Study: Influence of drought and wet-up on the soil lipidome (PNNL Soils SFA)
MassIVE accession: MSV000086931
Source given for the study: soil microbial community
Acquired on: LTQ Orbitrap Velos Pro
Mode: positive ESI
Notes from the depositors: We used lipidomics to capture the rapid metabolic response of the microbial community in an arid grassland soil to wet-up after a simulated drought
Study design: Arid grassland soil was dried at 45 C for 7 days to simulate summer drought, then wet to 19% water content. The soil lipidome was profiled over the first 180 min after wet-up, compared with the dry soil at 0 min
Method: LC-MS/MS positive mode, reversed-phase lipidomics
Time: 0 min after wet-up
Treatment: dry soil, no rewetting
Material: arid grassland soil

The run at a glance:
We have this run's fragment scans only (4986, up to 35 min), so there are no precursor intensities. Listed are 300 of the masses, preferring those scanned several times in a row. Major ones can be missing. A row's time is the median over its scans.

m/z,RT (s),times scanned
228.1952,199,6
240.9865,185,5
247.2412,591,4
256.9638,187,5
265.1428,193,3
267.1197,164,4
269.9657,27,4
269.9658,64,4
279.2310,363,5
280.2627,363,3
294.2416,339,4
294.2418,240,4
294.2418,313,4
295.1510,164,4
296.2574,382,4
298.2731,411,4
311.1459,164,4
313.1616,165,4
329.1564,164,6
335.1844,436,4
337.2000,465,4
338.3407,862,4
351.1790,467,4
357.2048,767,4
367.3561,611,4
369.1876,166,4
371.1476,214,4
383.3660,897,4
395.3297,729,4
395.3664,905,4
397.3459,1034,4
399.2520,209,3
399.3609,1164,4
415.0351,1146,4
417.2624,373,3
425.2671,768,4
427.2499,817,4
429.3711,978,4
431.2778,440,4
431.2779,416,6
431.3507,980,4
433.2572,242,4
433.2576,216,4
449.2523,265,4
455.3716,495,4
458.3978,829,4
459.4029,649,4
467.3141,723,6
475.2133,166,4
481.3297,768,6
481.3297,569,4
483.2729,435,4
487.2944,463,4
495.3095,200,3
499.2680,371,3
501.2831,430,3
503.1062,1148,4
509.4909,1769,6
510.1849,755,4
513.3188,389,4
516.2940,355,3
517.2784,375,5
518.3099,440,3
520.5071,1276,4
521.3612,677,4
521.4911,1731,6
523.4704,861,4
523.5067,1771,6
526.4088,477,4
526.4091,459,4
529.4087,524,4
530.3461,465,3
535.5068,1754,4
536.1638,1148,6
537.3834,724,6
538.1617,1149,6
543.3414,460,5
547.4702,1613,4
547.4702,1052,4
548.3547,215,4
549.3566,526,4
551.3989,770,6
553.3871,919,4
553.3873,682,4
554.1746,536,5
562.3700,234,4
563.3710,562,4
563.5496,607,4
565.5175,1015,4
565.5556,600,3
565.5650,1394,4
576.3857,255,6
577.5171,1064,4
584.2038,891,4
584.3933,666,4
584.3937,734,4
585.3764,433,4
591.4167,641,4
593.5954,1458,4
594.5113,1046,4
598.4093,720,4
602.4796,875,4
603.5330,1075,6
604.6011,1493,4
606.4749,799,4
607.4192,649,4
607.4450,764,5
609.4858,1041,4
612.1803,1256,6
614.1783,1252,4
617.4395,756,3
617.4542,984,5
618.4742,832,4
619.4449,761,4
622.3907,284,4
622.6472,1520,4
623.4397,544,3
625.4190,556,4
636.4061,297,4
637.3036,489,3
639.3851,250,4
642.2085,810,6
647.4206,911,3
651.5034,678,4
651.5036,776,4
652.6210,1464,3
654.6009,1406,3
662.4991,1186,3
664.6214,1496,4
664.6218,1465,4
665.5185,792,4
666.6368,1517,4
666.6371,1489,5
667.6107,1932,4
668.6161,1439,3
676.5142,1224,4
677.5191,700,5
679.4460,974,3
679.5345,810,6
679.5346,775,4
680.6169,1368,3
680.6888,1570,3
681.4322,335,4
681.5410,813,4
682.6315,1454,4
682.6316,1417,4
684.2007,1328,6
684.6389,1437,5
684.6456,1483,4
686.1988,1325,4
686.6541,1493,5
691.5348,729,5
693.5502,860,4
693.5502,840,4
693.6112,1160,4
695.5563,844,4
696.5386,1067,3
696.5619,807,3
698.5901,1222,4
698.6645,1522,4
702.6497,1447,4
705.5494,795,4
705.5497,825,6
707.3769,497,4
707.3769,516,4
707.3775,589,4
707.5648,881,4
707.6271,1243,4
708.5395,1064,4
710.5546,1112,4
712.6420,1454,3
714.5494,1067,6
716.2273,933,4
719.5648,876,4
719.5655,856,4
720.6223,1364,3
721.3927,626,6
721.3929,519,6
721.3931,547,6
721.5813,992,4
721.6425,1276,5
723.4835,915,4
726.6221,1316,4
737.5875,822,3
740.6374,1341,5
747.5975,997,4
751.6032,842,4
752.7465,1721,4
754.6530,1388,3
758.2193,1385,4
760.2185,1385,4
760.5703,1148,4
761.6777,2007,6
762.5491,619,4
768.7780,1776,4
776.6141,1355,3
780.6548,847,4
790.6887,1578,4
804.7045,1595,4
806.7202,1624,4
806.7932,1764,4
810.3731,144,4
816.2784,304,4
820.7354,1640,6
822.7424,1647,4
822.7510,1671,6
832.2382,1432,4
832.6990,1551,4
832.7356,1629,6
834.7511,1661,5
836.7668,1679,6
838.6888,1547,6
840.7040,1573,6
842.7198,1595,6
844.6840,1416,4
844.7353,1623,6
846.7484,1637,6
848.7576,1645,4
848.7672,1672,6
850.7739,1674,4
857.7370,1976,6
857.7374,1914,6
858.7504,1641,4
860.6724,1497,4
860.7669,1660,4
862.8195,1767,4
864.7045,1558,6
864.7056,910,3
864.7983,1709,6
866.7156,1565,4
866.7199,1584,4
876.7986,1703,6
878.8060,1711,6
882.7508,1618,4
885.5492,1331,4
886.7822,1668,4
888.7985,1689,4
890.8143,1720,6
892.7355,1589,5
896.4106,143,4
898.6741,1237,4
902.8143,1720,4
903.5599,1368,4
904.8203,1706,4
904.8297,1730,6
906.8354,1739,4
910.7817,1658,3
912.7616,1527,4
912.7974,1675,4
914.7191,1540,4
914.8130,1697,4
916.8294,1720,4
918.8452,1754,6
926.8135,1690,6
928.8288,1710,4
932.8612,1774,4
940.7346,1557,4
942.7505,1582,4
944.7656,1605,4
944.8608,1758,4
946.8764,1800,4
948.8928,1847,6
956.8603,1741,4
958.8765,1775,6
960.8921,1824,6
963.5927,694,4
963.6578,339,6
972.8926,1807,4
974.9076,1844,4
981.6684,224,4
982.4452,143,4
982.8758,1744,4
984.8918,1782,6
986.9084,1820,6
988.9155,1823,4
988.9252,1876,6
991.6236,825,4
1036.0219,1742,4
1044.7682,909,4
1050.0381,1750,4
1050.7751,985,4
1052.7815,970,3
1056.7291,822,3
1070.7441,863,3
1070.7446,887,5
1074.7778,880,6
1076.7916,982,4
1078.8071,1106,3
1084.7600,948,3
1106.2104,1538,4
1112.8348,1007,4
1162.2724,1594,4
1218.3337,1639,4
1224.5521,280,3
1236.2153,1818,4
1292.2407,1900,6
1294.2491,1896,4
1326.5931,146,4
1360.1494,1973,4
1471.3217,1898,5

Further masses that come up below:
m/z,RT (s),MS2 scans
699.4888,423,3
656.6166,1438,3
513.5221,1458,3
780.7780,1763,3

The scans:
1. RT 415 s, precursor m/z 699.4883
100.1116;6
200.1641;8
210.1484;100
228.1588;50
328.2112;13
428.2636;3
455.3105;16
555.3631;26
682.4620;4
Putatively Enniatin A (C36H63N3O9, [M+NH4]+): CCC(C)C1C(=O)OC(C(C)C)C(=O)N(C)C(C(C)CC)C(=O)OC(C(C)C)C(=O)N(C)C(C(C)CC)C(=O)OC(C(C)C)C(=O)N1C No standard was run, so an isomer is possible.
Peaks:
  682.4620: C36H64N3O9+ loss of NH3
  555.3631: C29H51N2O8+
  455.3105: C24H43N2O6+
  428.2636: C22H38NO7+
  328.2112: C17H30NO5+
  228.1588: C12H22NO3+
  210.1484: C12H20NO2+
  200.1641: C11H22NO2+
  100.1116: C6H14N+

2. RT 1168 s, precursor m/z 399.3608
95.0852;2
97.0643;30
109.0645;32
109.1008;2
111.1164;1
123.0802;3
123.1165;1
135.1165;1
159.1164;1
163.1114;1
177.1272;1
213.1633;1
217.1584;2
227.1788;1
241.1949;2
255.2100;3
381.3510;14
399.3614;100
Tentatively campest-4-en-3-one, CC(C)C(C)CCC(C)C1CCC2C3CCC4=CC(=O)CCC4(C)C3CCC12C (C28H46O, [M+H]+). Confidence 0.68.
Ranked candidates for C28H46O [M+H]+:
  0.68 campest-4-en-3-one, CC(C)C(C)CCC(C)C1CCC2C3CCC4=CC(=O)CCC4(C)C3CCC12C
  0.03 CCC(C)CCCC(C)C1CCC2C3CCC4=CC(=O)CCC4(C)C3CCC12C
  0.29 something else
Peaks:
  399.3614: C28H47O+ precursor
  381.3510: C28H45+ loss of H2O
  255.2100: C19H27+
  241.1949: C18H25+
  227.1788: C17H23+
  217.1584: C15H21O+
  213.1633: C16H21+
  177.1272: C12H17O+
  163.1114: C11H15O+
  159.1164: C12H15+
  135.1165: C10H15+
  123.1165: C9H15+
  123.0802: C8H11O+
  109.1008: C8H13+
  109.0645: C7H9O+
  97.0643: C6H9O+
  95.0852: C7H11+

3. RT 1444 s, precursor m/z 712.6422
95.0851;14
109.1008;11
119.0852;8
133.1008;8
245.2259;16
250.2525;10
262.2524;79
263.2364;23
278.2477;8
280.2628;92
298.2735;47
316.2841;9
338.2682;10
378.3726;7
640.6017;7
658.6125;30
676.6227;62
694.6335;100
A weak lead: Cer 43:1;O5, C43H85NO6, [M+H]+. Confidence 0.79.
Peaks:
  694.6335: C43H84NO5+ loss of H2O
  676.6227: C43H82NO4+ loss of 2 H2O
  658.6125: C43H80NO3+ loss of 3 H2O
  640.6017: C43H78NO2+
  378.3726: C25H48NO+
  338.2682: C20H36NO3+
  316.2841: C18H38NO3+
  298.2735: C18H36NO2+
  280.2628: C18H34NO+
  278.2477: C18H32NO+
  263.2364: C18H31O+
  262.2524: C18H32N+
  250.2525: C17H32N+
  245.2259: C18H29+
  133.1008: C10H13+
  119.0852: C9H11+
  109.1008: C8H13+
  95.0851: C7H11+

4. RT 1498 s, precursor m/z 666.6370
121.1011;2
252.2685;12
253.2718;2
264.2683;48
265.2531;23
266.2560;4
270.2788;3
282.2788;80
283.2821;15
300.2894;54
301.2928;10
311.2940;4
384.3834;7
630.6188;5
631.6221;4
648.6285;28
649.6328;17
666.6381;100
C42H83NO4, seen as [M+H]+: Cer 42:1;O3. Only the total of carbons and double bonds is known. (ceramide).
Peaks:
  666.6381: C42H84NO4+ precursor
  648.6285: C42H82NO3+ loss of H2O
  630.6188: C42H80NO2+ loss of 2 H2O
  384.3834: C24H50NO2+
  300.2894: C18H38NO2+
  282.2788: C18H36NO+
  270.2788: C17H36NO+
  264.2683: C18H34N+
  252.2685: C17H34N+
  121.1011: C9H13+

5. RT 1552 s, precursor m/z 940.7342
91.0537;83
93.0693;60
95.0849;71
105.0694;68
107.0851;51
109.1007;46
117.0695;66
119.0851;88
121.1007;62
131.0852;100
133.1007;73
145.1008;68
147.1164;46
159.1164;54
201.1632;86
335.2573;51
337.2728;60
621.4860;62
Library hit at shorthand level: TG 58:12 | C61H94O6 | [M+NH4]+. Sum composition; the individual chains are not resolved. Compound class: triacylglycerol.
Peaks:
  621.4860: C41H65O4+
  337.2728: C21H37O3+
  335.2573: C21H35O3+
  201.1632: C15H21+
  159.1164: C12H15+
  147.1164: C11H15+
  145.1008: C11H13+
  133.1007: C10H13+
  131.0852: C10H11+
  121.1007: C9H13+
  119.0851: C9H11+
  117.0695: C9H9+
  109.1007: C8H13+
  107.0851: C8H11+
  105.0694: C8H9+
  95.0849: C7H11+
  93.0693: C7H9+
  91.0537: C7H7+

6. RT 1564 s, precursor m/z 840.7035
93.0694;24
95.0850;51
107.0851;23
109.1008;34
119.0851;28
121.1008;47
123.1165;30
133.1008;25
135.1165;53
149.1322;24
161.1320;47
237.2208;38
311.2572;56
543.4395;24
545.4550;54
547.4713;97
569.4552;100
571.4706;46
Level 3: TG 50:6 | C53H90O6 | [M+NH4]+. Sum composition; the individual chains are not resolved.
Peaks:
  571.4706: C37H63O4+
  569.4552: C37H61O4+
  547.4713: C35H63O4+
  545.4550: C35H61O4+
  543.4395: C35H59O4+
  311.2572: C19H35O3+
  237.2208: C16H29O+
  161.1320: C12H17+
  149.1322: C11H17+
  135.1165: C10H15+
  133.1008: C10H13+
  123.1165: C9H15+
  121.1008: C9H13+
  119.0851: C9H11+
  109.1008: C8H13+
  107.0851: C8H11+
  95.0850: C7H11+
  93.0694: C7H9+

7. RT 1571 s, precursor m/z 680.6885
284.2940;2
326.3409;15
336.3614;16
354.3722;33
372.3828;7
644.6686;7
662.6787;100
Likely the lipid Cer 44:0;O2 (C44H89NO3, [M+H]+). Confidence 0.87.
Peaks:
  662.6787: C44H88NO2+ loss of H2O
  644.6686: C44H86NO+ loss of 2 H2O
  372.3828: C23H50NO2+
  354.3722: C23H48NO+
  336.3614: C23H46N+
  326.3409: C21H44NO+

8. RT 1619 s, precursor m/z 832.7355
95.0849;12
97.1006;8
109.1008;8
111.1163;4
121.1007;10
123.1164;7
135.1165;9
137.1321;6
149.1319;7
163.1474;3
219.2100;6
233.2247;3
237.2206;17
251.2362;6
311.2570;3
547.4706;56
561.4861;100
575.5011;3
triacylglycerol; TG 49:3; C52H94O6; [M+NH4]+. Sum composition; the individual chains are not resolved.
Peaks:
  561.4861: C36H65O4+
  547.4706: C35H63O4+
  251.2362: C17H31O+
  237.2206: C16H29O+
  219.2100: C16H27+
  149.1319: C11H17+
  137.1321: C10H17+
  135.1165: C10H15+
  123.1164: C9H15+
  121.1007: C9H13+
  111.1163: C8H15+
  109.1008: C8H13+
  97.1006: C7H13+
  95.0849: C7H11+

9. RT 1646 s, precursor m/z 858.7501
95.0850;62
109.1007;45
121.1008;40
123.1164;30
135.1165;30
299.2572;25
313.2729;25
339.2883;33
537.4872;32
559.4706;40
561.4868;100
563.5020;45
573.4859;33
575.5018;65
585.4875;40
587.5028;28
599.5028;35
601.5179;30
triacylglycerol; TG 51:4; C54H96O6; [M+NH4]+.
Peaks:
  601.5179: C39H69O4+
  599.5028: C39H67O4+
  587.5028: C38H67O4+
  585.4875: C38H65O4+
  575.5018: C37H67O4+
  573.4859: C37H65O4+
  563.5020: C36H67O4+
  561.4868: C36H65O4+
  559.4706: C36H63O4+
  537.4872: C34H65O4+
  339.2883: C21H39O3+
  313.2729: C19H37O3+
  299.2572: C18H35O3+
  135.1165: C10H15+
  123.1164: C9H15+
  121.1008: C9H13+
  109.1007: C8H13+
  95.0850: C7H11+

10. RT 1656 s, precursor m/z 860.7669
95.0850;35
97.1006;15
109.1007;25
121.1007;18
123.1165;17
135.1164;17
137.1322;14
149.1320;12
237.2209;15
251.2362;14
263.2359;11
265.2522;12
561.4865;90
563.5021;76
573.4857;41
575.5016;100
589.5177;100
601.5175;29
Level 3: TG 51:3 | C54H98O6 | [M+NH4]+. Sum composition; the individual chains are not resolved.
Peaks:
  601.5175: C39H69O4+
  589.5177: C38H69O4+
  575.5016: C37H67O4+
  573.4857: C37H65O4+
  563.5021: C36H67O4+
  561.4865: C36H65O4+
  265.2522: C18H33O+
  263.2359: C18H31O+
  251.2362: C17H31O+
  237.2209: C16H29O+
  149.1320: C11H17+
  137.1322: C10H17+
  135.1164: C10H15+
  123.1165: C9H15+
  121.1007: C9H13+
  109.1007: C8H13+
  97.1006: C7H13+
  95.0850: C7H11+

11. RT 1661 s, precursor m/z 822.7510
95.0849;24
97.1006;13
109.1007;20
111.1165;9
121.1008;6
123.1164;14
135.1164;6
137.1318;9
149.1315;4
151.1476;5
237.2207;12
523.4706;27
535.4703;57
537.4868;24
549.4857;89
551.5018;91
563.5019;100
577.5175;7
[M+NH4]+ of TG 48:1, C51H96O6 (rule-based lipid annotation). Only the total of carbons and double bonds is known.
Peaks:
  577.5175: C37H69O4+
  563.5019: C36H67O4+
  551.5018: C35H67O4+
  549.4857: C35H65O4+
  537.4868: C34H65O4+
  535.4703: C34H63O4+
  523.4706: C33H63O4+
  237.2207: C16H29O+
  151.1476: C11H19+
  149.1315: C11H17+
  137.1318: C10H17+
  135.1164: C10H15+
  123.1164: C9H15+
  121.1008: C9H13+
  111.1165: C8H15+
  109.1007: C8H13+
  97.1006: C7H13+
  95.0849: C7H11+

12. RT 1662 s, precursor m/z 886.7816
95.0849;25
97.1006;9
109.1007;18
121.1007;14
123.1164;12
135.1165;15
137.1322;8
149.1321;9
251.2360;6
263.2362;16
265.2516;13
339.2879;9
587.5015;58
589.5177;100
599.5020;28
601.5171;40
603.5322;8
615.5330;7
[M+NH4]+ of TG 53:4, C56H100O6 (rule-based lipid annotation). Only the total of carbons and double bonds is known.
Peaks:
  615.5330: C40H71O4+
  603.5322: C39H71O4+
  601.5171: C39H69O4+
  599.5020: C39H67O4+
  589.5177: C38H69O4+
  587.5015: C38H67O4+
  339.2879: C21H39O3+
  265.2516: C18H33O+
  263.2362: C18H31O+
  251.2360: C17H31O+
  149.1321: C11H17+
  137.1322: C10H17+
  135.1165: C10H15+
  123.1164: C9H15+
  121.1007: C9H13+
  109.1007: C8H13+
  97.1006: C7H13+
  95.0849: C7H11+

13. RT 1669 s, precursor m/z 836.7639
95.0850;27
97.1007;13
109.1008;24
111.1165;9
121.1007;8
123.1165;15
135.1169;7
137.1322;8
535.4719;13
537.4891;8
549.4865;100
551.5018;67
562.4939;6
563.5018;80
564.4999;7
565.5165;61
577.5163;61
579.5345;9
Level 3: TG 49:1 | C52H98O6 | [M+NH4]+. Only the total of carbons and double bonds is known.
Peaks:
  579.5345: C37H71O4+
  577.5163: C37H69O4+
  565.5165: C36H69O4+
  563.5018: C36H67O4+
  551.5018: C35H67O4+
  549.4865: C35H65O4+
  535.4719: C34H63O4+
  137.1322: C10H17+
  135.1169: C10H15+
  123.1165: C9H15+
  121.1007: C9H13+
  111.1165: C8H15+
  109.1008: C8H13+
  97.1007: C7H13+
  95.0850: C7H11+

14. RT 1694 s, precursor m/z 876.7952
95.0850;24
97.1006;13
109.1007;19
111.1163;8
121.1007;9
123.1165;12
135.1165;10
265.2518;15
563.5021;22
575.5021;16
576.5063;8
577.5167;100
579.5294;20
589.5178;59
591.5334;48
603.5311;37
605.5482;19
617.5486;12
triacylglycerol; TG 52:2; C55H102O6; [M+NH4]+. Only the total of carbons and double bonds is known.
Peaks:
  617.5486: C40H73O4+
  605.5482: C39H73O4+
  603.5311: C39H71O4+
  591.5334: C38H71O4+
  589.5178: C38H69O4+
  577.5167: C37H69O4+
  575.5021: C37H67O4+
  563.5021: C36H67O4+
  265.2518: C18H33O+
  135.1165: C10H15+
  123.1165: C9H15+
  121.1007: C9H13+
  111.1163: C8H15+
  109.1007: C8H13+
  97.1006: C7H13+
  95.0850: C7H11+

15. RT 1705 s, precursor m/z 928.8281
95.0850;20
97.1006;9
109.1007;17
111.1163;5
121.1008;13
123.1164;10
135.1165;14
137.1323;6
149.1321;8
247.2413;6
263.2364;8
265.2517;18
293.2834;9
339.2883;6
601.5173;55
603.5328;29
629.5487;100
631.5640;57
Level 3: TG 56:4 | C59H106O6 | [M+NH4]+.
Peaks:
  631.5640: C41H75O4+
  629.5487: C41H73O4+
  603.5328: C39H71O4+
  601.5173: C39H69O4+
  339.2883: C21H39O3+
  293.2834: C20H37O+
  265.2517: C18H33O+
  263.2364: C18H31O+
  247.2413: C18H31+
  149.1321: C11H17+
  137.1323: C10H17+
  135.1165: C10H15+
  123.1164: C9H15+
  121.1008: C9H13+
  111.1163: C8H15+
  109.1007: C8H13+
  97.1006: C7H13+
  95.0850: C7H11+

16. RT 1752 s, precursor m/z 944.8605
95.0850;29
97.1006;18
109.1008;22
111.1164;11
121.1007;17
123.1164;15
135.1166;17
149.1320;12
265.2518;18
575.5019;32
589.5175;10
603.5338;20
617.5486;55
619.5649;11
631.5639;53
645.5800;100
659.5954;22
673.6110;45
[M+NH4]+ of TG 57:3, C60H110O6 (rule-based lipid annotation).
Peaks:
  673.6110: C44H81O4+
  659.5954: C43H79O4+
  645.5800: C42H77O4+
  631.5639: C41H75O4+
  619.5649: C40H75O4+
  617.5486: C40H73O4+
  603.5338: C39H71O4+
  589.5175: C38H69O4+
  575.5019: C37H67O4+
  265.2518: C18H33O+
  149.1320: C11H17+
  135.1166: C10H15+
  123.1164: C9H15+
  121.1007: C9H13+
  111.1164: C8H15+
  109.1008: C8H13+
  97.1006: C7H13+
  95.0850: C7H11+

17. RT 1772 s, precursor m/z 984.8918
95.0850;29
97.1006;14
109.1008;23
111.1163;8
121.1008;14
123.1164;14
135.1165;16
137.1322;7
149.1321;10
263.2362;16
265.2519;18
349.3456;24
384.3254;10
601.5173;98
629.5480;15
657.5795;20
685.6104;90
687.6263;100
Level 3: TG 60:4 | C63H114O6 | [M+NH4]+. Only the total of carbons and double bonds is known.
Peaks:
  687.6263: C45H83O4+
  685.6104: C45H81O4+
  657.5795: C43H77O4+
  629.5480: C41H73O4+
  601.5173: C39H69O4+
  384.3254: C26H42NO+
  349.3456: C24H45O+
  265.2519: C18H33O+
  263.2362: C18H31O+
  149.1321: C11H17+
  137.1322: C10H17+
  135.1165: C10H15+
  123.1164: C9H15+
  121.1008: C9H13+
  111.1163: C8H15+
  109.1008: C8H13+
  97.1006: C7H13+
  95.0850: C7H11+

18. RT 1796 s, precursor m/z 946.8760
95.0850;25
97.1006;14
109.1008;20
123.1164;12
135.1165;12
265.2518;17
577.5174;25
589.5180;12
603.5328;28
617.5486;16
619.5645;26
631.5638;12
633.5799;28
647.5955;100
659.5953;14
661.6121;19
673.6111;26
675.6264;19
Lipid: TG 57:2 (C60H112O6, [M+NH4]+).
Peaks:
  675.6264: C44H83O4+
  673.6111: C44H81O4+
  661.6121: C43H81O4+
  659.5953: C43H79O4+
  647.5955: C42H79O4+
  633.5799: C41H77O4+
  631.5638: C41H75O4+
  619.5645: C40H75O4+
  617.5486: C40H73O4+
  603.5328: C39H71O4+
  589.5180: C38H69O4+
  577.5174: C37H69O4+
  265.2518: C18H33O+
  135.1165: C10H15+
  123.1164: C9H15+
  109.1008: C8H13+
  97.1006: C7H13+
  95.0850: C7H11+

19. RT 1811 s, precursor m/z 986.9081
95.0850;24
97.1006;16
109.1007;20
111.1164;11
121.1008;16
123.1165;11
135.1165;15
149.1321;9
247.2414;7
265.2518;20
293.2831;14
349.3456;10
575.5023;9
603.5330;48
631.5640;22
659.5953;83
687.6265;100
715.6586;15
triacylglycerol; TG 60:3; C63H116O6; [M+NH4]+. Only the total of carbons and double bonds is known.
Peaks:
  715.6586: C47H87O4+
  687.6265: C45H83O4+
  659.5953: C43H79O4+
  631.5640: C41H75O4+
  603.5330: C39H71O4+
  575.5023: C37H67O4+
  349.3456: C24H45O+
  293.2831: C20H37O+
  265.2518: C18H33O+
  247.2414: C18H31+
  149.1321: C11H17+
  135.1165: C10H15+
  123.1165: C9H15+
  121.1008: C9H13+
  111.1164: C8H15+
  109.1007: C8H13+
  97.1006: C7H13+
  95.0850: C7H11+

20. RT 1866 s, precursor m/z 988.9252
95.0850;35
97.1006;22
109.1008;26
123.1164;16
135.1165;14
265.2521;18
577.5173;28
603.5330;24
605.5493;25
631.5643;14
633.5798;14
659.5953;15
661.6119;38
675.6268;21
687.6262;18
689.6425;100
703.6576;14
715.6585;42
Level 3: TG 60:2 | C63H118O6 | [M+NH4]+.
Peaks:
  715.6585: C47H87O4+
  703.6576: C46H87O4+
  689.6425: C45H85O4+
  687.6262: C45H83O4+
  675.6268: C44H83O4+
  661.6119: C43H81O4+
  659.5953: C43H79O4+
  633.5798: C41H77O4+
  631.5643: C41H75O4+
  605.5493: C39H73O4+
  603.5330: C39H71O4+
  577.5173: C37H69O4+
  265.2521: C18H33O+
  135.1165: C10H15+
  123.1164: C9H15+
  109.1008: C8H13+
  97.1006: C7H13+
  95.0850: C7H11+

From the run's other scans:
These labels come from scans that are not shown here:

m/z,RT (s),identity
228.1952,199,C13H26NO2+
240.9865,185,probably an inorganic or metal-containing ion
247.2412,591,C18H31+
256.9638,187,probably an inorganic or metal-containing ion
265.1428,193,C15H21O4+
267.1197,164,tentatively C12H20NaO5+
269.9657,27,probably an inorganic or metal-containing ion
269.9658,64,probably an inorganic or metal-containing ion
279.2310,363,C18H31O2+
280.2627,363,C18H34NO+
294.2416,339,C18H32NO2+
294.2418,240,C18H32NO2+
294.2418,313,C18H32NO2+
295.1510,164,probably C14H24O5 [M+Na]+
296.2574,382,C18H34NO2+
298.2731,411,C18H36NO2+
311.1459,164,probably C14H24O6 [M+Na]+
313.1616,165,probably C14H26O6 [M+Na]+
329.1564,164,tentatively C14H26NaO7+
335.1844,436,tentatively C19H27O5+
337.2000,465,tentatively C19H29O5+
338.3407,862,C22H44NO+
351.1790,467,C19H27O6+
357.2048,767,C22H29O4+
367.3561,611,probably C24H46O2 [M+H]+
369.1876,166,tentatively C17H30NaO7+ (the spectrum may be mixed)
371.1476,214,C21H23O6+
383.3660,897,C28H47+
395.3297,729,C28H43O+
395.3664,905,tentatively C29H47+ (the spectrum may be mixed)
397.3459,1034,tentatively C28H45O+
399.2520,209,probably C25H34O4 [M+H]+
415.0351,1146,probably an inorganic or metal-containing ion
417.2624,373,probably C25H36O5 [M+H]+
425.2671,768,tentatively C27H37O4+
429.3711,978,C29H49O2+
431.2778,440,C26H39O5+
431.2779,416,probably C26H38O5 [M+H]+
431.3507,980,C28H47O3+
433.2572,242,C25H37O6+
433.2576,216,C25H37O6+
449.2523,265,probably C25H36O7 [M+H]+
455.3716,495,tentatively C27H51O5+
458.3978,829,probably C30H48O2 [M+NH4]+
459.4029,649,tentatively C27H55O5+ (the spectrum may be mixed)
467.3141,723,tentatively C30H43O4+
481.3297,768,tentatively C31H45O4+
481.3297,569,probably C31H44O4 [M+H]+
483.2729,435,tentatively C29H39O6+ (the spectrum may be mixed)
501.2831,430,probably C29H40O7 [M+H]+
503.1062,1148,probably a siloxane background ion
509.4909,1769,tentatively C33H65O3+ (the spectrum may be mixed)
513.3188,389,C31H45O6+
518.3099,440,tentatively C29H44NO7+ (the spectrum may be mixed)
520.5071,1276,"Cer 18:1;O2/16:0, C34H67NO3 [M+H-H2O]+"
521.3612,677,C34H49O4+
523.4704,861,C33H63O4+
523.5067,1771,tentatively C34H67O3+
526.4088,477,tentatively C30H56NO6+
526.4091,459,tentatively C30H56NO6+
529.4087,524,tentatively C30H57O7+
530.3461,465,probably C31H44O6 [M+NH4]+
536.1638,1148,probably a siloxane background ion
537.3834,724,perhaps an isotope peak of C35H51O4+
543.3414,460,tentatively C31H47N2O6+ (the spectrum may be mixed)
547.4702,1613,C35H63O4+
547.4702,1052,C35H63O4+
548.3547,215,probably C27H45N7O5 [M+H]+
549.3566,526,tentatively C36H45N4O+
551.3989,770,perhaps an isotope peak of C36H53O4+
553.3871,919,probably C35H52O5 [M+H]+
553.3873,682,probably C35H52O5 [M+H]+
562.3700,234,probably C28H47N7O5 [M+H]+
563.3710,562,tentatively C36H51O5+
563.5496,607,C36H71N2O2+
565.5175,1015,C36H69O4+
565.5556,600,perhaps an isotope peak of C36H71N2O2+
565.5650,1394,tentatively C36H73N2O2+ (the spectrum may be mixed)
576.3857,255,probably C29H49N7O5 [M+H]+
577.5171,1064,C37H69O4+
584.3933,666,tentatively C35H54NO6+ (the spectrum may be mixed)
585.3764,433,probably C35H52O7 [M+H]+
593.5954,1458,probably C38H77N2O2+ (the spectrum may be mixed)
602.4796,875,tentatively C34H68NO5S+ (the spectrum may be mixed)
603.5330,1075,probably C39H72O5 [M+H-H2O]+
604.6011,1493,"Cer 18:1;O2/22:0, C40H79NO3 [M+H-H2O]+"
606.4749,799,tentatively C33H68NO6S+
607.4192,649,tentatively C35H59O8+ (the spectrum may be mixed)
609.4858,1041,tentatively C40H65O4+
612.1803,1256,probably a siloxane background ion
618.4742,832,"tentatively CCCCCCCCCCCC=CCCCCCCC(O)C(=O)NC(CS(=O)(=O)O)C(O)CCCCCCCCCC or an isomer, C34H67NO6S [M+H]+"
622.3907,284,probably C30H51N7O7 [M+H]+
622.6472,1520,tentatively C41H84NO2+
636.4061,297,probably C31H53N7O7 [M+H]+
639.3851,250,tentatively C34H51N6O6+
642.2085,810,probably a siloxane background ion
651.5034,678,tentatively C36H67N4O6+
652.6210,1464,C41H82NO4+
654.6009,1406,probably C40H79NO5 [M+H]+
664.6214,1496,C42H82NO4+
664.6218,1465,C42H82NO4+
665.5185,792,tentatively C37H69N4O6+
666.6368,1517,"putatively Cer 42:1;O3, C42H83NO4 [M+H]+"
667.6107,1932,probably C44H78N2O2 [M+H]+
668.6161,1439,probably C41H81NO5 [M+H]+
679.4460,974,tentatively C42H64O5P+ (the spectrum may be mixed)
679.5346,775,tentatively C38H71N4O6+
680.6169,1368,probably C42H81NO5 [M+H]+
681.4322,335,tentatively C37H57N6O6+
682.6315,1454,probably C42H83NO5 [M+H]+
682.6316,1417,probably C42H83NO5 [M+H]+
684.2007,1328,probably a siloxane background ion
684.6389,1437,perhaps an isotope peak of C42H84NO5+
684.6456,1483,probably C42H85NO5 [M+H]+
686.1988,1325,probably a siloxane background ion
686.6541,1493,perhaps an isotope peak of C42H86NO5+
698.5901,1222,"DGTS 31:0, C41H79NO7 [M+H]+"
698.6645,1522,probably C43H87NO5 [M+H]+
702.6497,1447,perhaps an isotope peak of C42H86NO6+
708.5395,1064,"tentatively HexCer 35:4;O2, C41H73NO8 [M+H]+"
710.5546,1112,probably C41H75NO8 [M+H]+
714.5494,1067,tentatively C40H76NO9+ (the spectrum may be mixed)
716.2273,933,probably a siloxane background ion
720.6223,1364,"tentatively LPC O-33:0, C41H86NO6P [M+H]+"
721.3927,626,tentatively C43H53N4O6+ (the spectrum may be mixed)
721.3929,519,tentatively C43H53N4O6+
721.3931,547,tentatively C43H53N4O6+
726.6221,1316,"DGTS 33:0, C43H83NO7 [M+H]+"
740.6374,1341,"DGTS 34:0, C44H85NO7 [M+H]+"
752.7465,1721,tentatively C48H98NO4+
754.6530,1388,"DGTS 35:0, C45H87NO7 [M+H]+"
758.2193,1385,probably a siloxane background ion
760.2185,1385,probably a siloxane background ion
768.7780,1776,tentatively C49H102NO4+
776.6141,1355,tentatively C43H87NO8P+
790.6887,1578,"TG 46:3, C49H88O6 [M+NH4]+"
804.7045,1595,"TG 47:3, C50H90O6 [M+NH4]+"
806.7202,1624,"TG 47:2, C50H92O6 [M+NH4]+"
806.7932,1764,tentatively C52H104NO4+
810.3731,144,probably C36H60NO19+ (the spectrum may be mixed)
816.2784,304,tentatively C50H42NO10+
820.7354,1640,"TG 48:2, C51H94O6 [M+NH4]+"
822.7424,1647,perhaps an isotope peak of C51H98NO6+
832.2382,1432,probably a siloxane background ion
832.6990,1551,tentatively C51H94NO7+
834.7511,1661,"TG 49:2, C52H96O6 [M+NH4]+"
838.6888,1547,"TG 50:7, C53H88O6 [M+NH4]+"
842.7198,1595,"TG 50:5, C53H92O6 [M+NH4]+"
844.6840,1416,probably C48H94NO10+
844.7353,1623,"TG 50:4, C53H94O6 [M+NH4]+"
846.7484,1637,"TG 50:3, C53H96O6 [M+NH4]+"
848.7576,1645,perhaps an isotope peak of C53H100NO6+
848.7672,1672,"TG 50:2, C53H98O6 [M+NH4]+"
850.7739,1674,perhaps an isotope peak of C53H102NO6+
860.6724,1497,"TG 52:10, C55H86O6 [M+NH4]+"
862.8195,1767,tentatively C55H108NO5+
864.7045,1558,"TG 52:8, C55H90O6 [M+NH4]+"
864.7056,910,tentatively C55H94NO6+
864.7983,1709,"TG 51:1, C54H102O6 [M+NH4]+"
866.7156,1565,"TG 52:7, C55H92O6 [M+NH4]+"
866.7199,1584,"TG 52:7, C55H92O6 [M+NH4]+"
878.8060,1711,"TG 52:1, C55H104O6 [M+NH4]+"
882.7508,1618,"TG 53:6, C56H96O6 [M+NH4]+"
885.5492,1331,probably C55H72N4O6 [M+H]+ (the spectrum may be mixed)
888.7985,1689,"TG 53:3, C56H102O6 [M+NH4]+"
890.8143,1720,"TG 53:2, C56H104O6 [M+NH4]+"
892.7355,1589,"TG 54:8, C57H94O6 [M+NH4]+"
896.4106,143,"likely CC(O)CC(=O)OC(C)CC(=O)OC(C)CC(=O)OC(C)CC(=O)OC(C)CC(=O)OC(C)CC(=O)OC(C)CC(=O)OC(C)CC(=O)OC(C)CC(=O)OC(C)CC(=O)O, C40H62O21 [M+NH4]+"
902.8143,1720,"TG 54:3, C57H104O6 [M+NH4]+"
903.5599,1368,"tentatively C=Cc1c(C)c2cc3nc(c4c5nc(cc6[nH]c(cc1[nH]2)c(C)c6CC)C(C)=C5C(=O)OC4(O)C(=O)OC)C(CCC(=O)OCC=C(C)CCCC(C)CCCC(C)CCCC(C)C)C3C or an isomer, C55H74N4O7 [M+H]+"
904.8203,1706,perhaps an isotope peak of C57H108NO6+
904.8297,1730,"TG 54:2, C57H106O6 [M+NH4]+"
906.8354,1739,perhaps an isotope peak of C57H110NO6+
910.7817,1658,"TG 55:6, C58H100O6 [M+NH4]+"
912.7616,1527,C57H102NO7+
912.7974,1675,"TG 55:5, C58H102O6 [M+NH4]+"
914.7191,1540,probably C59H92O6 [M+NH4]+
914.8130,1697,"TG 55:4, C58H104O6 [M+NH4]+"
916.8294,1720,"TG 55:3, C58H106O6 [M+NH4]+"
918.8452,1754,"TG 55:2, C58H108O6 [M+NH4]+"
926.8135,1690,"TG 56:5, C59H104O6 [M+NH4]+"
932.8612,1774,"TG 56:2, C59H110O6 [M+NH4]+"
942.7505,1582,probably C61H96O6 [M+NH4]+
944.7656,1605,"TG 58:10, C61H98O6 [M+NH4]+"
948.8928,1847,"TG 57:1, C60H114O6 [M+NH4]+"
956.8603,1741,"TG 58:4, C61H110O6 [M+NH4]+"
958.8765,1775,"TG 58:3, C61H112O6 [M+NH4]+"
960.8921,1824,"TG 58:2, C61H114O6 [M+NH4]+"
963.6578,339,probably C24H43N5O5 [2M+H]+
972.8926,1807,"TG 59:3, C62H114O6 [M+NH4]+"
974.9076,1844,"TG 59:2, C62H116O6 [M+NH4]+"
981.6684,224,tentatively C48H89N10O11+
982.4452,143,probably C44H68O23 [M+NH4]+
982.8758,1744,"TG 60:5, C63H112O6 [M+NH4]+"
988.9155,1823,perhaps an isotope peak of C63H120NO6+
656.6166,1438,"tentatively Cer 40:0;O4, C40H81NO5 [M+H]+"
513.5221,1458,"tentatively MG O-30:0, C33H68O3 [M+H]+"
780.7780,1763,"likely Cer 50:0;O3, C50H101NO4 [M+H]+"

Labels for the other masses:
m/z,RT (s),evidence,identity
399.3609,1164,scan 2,"tentatively campest-4-en-3-one, C28H46O [M+H]+"
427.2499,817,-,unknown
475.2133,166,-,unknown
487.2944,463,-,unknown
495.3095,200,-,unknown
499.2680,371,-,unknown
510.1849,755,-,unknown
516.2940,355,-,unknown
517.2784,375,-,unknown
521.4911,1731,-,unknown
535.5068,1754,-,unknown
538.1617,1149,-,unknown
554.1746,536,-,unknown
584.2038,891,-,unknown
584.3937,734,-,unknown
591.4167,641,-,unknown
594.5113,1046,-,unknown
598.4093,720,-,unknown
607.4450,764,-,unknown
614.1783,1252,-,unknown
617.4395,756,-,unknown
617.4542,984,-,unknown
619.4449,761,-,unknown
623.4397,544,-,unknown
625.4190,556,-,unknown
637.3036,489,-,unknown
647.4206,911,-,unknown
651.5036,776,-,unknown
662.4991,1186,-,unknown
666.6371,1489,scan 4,"putatively Cer 42:1;O3, C42H83NO4 [M+H]+"
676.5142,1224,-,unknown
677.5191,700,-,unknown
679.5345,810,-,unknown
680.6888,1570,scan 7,"likely Cer 44:0;O2, C44H89NO3 [M+H]+"
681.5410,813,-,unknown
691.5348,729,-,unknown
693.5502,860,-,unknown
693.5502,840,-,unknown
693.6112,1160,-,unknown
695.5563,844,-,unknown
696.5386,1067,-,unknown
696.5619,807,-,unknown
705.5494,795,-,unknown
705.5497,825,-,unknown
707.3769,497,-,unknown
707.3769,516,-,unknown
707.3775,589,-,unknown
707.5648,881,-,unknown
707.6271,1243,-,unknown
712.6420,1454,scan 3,"tentatively Cer 43:1;O5, C43H85NO6 [M+H]+"
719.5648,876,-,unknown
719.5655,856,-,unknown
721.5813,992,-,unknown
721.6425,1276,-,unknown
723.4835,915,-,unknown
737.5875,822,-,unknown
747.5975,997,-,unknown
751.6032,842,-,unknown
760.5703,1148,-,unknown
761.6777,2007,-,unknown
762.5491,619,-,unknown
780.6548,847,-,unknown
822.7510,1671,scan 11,"TG 48:1, C51H96O6 [M+NH4]+"
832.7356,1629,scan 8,"TG 49:3, C52H94O6 [M+NH4]+"
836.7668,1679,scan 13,"TG 49:1, C52H98O6 [M+NH4]+"
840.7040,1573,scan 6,"TG 50:6, C53H90O6 [M+NH4]+"
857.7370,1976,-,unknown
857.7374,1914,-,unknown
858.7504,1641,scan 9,"TG 51:4, C54H96O6 [M+NH4]+"
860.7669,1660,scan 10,"TG 51:3, C54H98O6 [M+NH4]+"
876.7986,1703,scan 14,"TG 52:2, C55H102O6 [M+NH4]+"
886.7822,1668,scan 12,"TG 53:4, C56H100O6 [M+NH4]+"
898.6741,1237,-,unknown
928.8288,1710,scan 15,"TG 56:4, C59H106O6 [M+NH4]+"
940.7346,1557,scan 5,"putatively TG 58:12, C61H94O6 [M+NH4]+"
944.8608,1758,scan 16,"TG 57:3, C60H110O6 [M+NH4]+"
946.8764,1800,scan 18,"TG 57:2, C60H112O6 [M+NH4]+"
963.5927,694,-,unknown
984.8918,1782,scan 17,"TG 60:4, C63H114O6 [M+NH4]+"
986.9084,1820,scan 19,"TG 60:3, C63H116O6 [M+NH4]+"
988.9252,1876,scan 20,"TG 60:2, C63H118O6 [M+NH4]+"
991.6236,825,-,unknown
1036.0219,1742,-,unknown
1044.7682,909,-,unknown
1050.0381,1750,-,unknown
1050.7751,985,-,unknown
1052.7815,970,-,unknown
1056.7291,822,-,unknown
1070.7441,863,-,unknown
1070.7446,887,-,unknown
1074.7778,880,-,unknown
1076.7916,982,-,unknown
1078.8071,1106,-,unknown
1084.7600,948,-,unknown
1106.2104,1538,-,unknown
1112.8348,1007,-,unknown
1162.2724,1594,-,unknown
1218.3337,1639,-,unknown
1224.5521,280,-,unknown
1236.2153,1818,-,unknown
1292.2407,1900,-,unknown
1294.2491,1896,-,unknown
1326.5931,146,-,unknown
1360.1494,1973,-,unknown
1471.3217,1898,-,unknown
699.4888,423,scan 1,"putatively Enniatin A or an isomer, C36H63N3O9 [M+NH4]+"

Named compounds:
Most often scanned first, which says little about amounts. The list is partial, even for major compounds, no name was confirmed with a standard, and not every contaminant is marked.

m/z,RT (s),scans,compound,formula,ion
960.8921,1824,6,TG 58:2,C61H114O6,[M+NH4]+
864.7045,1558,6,TG 52:8,C55H90O6,[M+NH4]+
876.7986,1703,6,TG 52:2,C55H102O6,[M+NH4]+
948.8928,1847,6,TG 57:1,C60H114O6,[M+NH4]+
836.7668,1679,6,TG 49:1,C52H98O6,[M+NH4]+
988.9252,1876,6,TG 60:2,C63H118O6,[M+NH4]+
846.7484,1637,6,TG 50:3,C53H96O6,[M+NH4]+
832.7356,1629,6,TG 49:3,C52H94O6,[M+NH4]+
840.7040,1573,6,TG 50:6,C53H90O6,[M+NH4]+
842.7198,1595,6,TG 50:5,C53H92O6,[M+NH4]+
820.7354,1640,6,TG 48:2,C51H94O6,[M+NH4]+
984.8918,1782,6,TG 60:4,C63H114O6,[M+NH4]+
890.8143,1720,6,TG 53:2,C56H104O6,[M+NH4]+
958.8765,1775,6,TG 58:3,C61H112O6,[M+NH4]+
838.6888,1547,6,TG 50:7,C53H88O6,[M+NH4]+
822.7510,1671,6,TG 48:1,C51H96O6,[M+NH4]+
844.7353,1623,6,TG 50:4,C53H94O6,[M+NH4]+
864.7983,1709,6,TG 51:1,C54H102O6,[M+NH4]+
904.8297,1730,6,TG 54:2,C57H106O6,[M+NH4]+
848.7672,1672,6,TG 50:2,C53H98O6,[M+NH4]+
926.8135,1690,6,TG 56:5,C59H104O6,[M+NH4]+
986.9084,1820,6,TG 60:3,C63H116O6,[M+NH4]+
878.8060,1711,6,TG 52:1,C55H104O6,[M+NH4]+
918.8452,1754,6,TG 55:2,C58H108O6,[M+NH4]+
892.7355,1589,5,TG 54:8,C57H94O6,[M+NH4]+
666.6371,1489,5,putatively Cer 42:1;O3,C42H83NO4,[M+H]+
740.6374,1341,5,DGTS 34:0,C44H85NO7,[M+H]+
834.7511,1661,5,TG 49:2,C52H96O6,[M+NH4]+
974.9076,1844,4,TG 59:2,C62H116O6,[M+NH4]+
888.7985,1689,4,TG 53:3,C56H102O6,[M+NH4]+
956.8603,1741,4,TG 58:4,C61H110O6,[M+NH4]+
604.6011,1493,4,Cer 18:1;O2/22:0,C40H79NO3,[M+H-H2O]+
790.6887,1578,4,TG 46:3,C49H88O6,[M+NH4]+
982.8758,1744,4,TG 60:5,C63H112O6,[M+NH4]+
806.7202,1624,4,TG 47:2,C50H92O6,[M+NH4]+
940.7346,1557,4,putatively TG 58:12,C61H94O6,[M+NH4]+
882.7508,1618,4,TG 53:6,C56H96O6,[M+NH4]+
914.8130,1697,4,TG 55:4,C58H104O6,[M+NH4]+
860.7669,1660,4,TG 51:3,C54H98O6,[M+NH4]+
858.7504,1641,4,TG 51:4,C54H96O6,[M+NH4]+
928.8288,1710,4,TG 56:4,C59H106O6,[M+NH4]+
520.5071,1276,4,Cer 18:1;O2/16:0,C34H67NO3,[M+H-H2O]+
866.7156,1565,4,TG 52:7,C55H92O6,[M+NH4]+
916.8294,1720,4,TG 55:3,C58H106O6,[M+NH4]+
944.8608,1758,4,TG 57:3,C60H110O6,[M+NH4]+
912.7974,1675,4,TG 55:5,C58H102O6,[M+NH4]+
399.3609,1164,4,tentatively campest-4-en-3-one,C28H46O,[M+H]+
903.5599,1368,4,tentatively C=Cc1c(C)c2cc3nc(c4c5nc(cc6[nH]c(cc1[nH]2)c(C)c6CC)C(C)=C5C(=O)OC4(O)C(=O)OC)C(CCC(=O)OCC=C(C)CCCC(C)CCCC(C)CCCC(C)C)C3C or an isomer,C55H74N4O7,[M+H]+
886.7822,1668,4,TG 53:4,C56H100O6,[M+NH4]+
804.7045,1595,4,TG 47:3,C50H90O6,[M+NH4]+
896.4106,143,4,likely CC(O)CC(=O)OC(C)CC(=O)OC(C)CC(=O)OC(C)CC(=O)OC(C)CC(=O)OC(C)CC(=O)OC(C)CC(=O)OC(C)CC(=O)OC(C)CC(=O)OC(C)CC(=O)O,C40H62O21,[M+NH4]+
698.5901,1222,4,DGTS 31:0,C41H79NO7,[M+H]+
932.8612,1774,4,TG 56:2,C59H110O6,[M+NH4]+
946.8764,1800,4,TG 57:2,C60H112O6,[M+NH4]+
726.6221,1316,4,DGTS 33:0,C43H83NO7,[M+H]+
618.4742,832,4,tentatively CCCCCCCCCCCC=CCCCCCCC(O)C(=O)NC(CS(=O)(=O)O)C(O)CCCCCCCCCC or an isomer,C34H67NO6S,[M+H]+
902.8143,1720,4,TG 54:3,C57H104O6,[M+NH4]+
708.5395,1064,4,tentatively HexCer 35:4;O2,C41H73NO8,[M+H]+
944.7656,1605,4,TG 58:10,C61H98O6,[M+NH4]+
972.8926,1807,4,TG 59:3,C62H114O6,[M+NH4]+
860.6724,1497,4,TG 52:10,C55H86O6,[M+NH4]+
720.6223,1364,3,tentatively LPC O-33:0,C41H86NO6P,[M+H]+
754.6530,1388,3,DGTS 35:0,C45H87NO7,[M+H]+
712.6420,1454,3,tentatively Cer 43:1;O5,C43H85NO6,[M+H]+
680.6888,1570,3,likely Cer 44:0;O2,C44H89NO3,[M+H]+
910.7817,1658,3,TG 55:6,C58H100O6,[M+NH4]+
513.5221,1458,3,tentatively MG O-30:0,C33H68O3,[M+H]+
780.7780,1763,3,likely Cer 50:0;O3,C50H101NO4,[M+H]+
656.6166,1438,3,tentatively Cer 40:0;O4,C40H81NO5,[M+H]+
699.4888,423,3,putatively Enniatin A or an isomer,C36H63N3O9,[M+NH4]+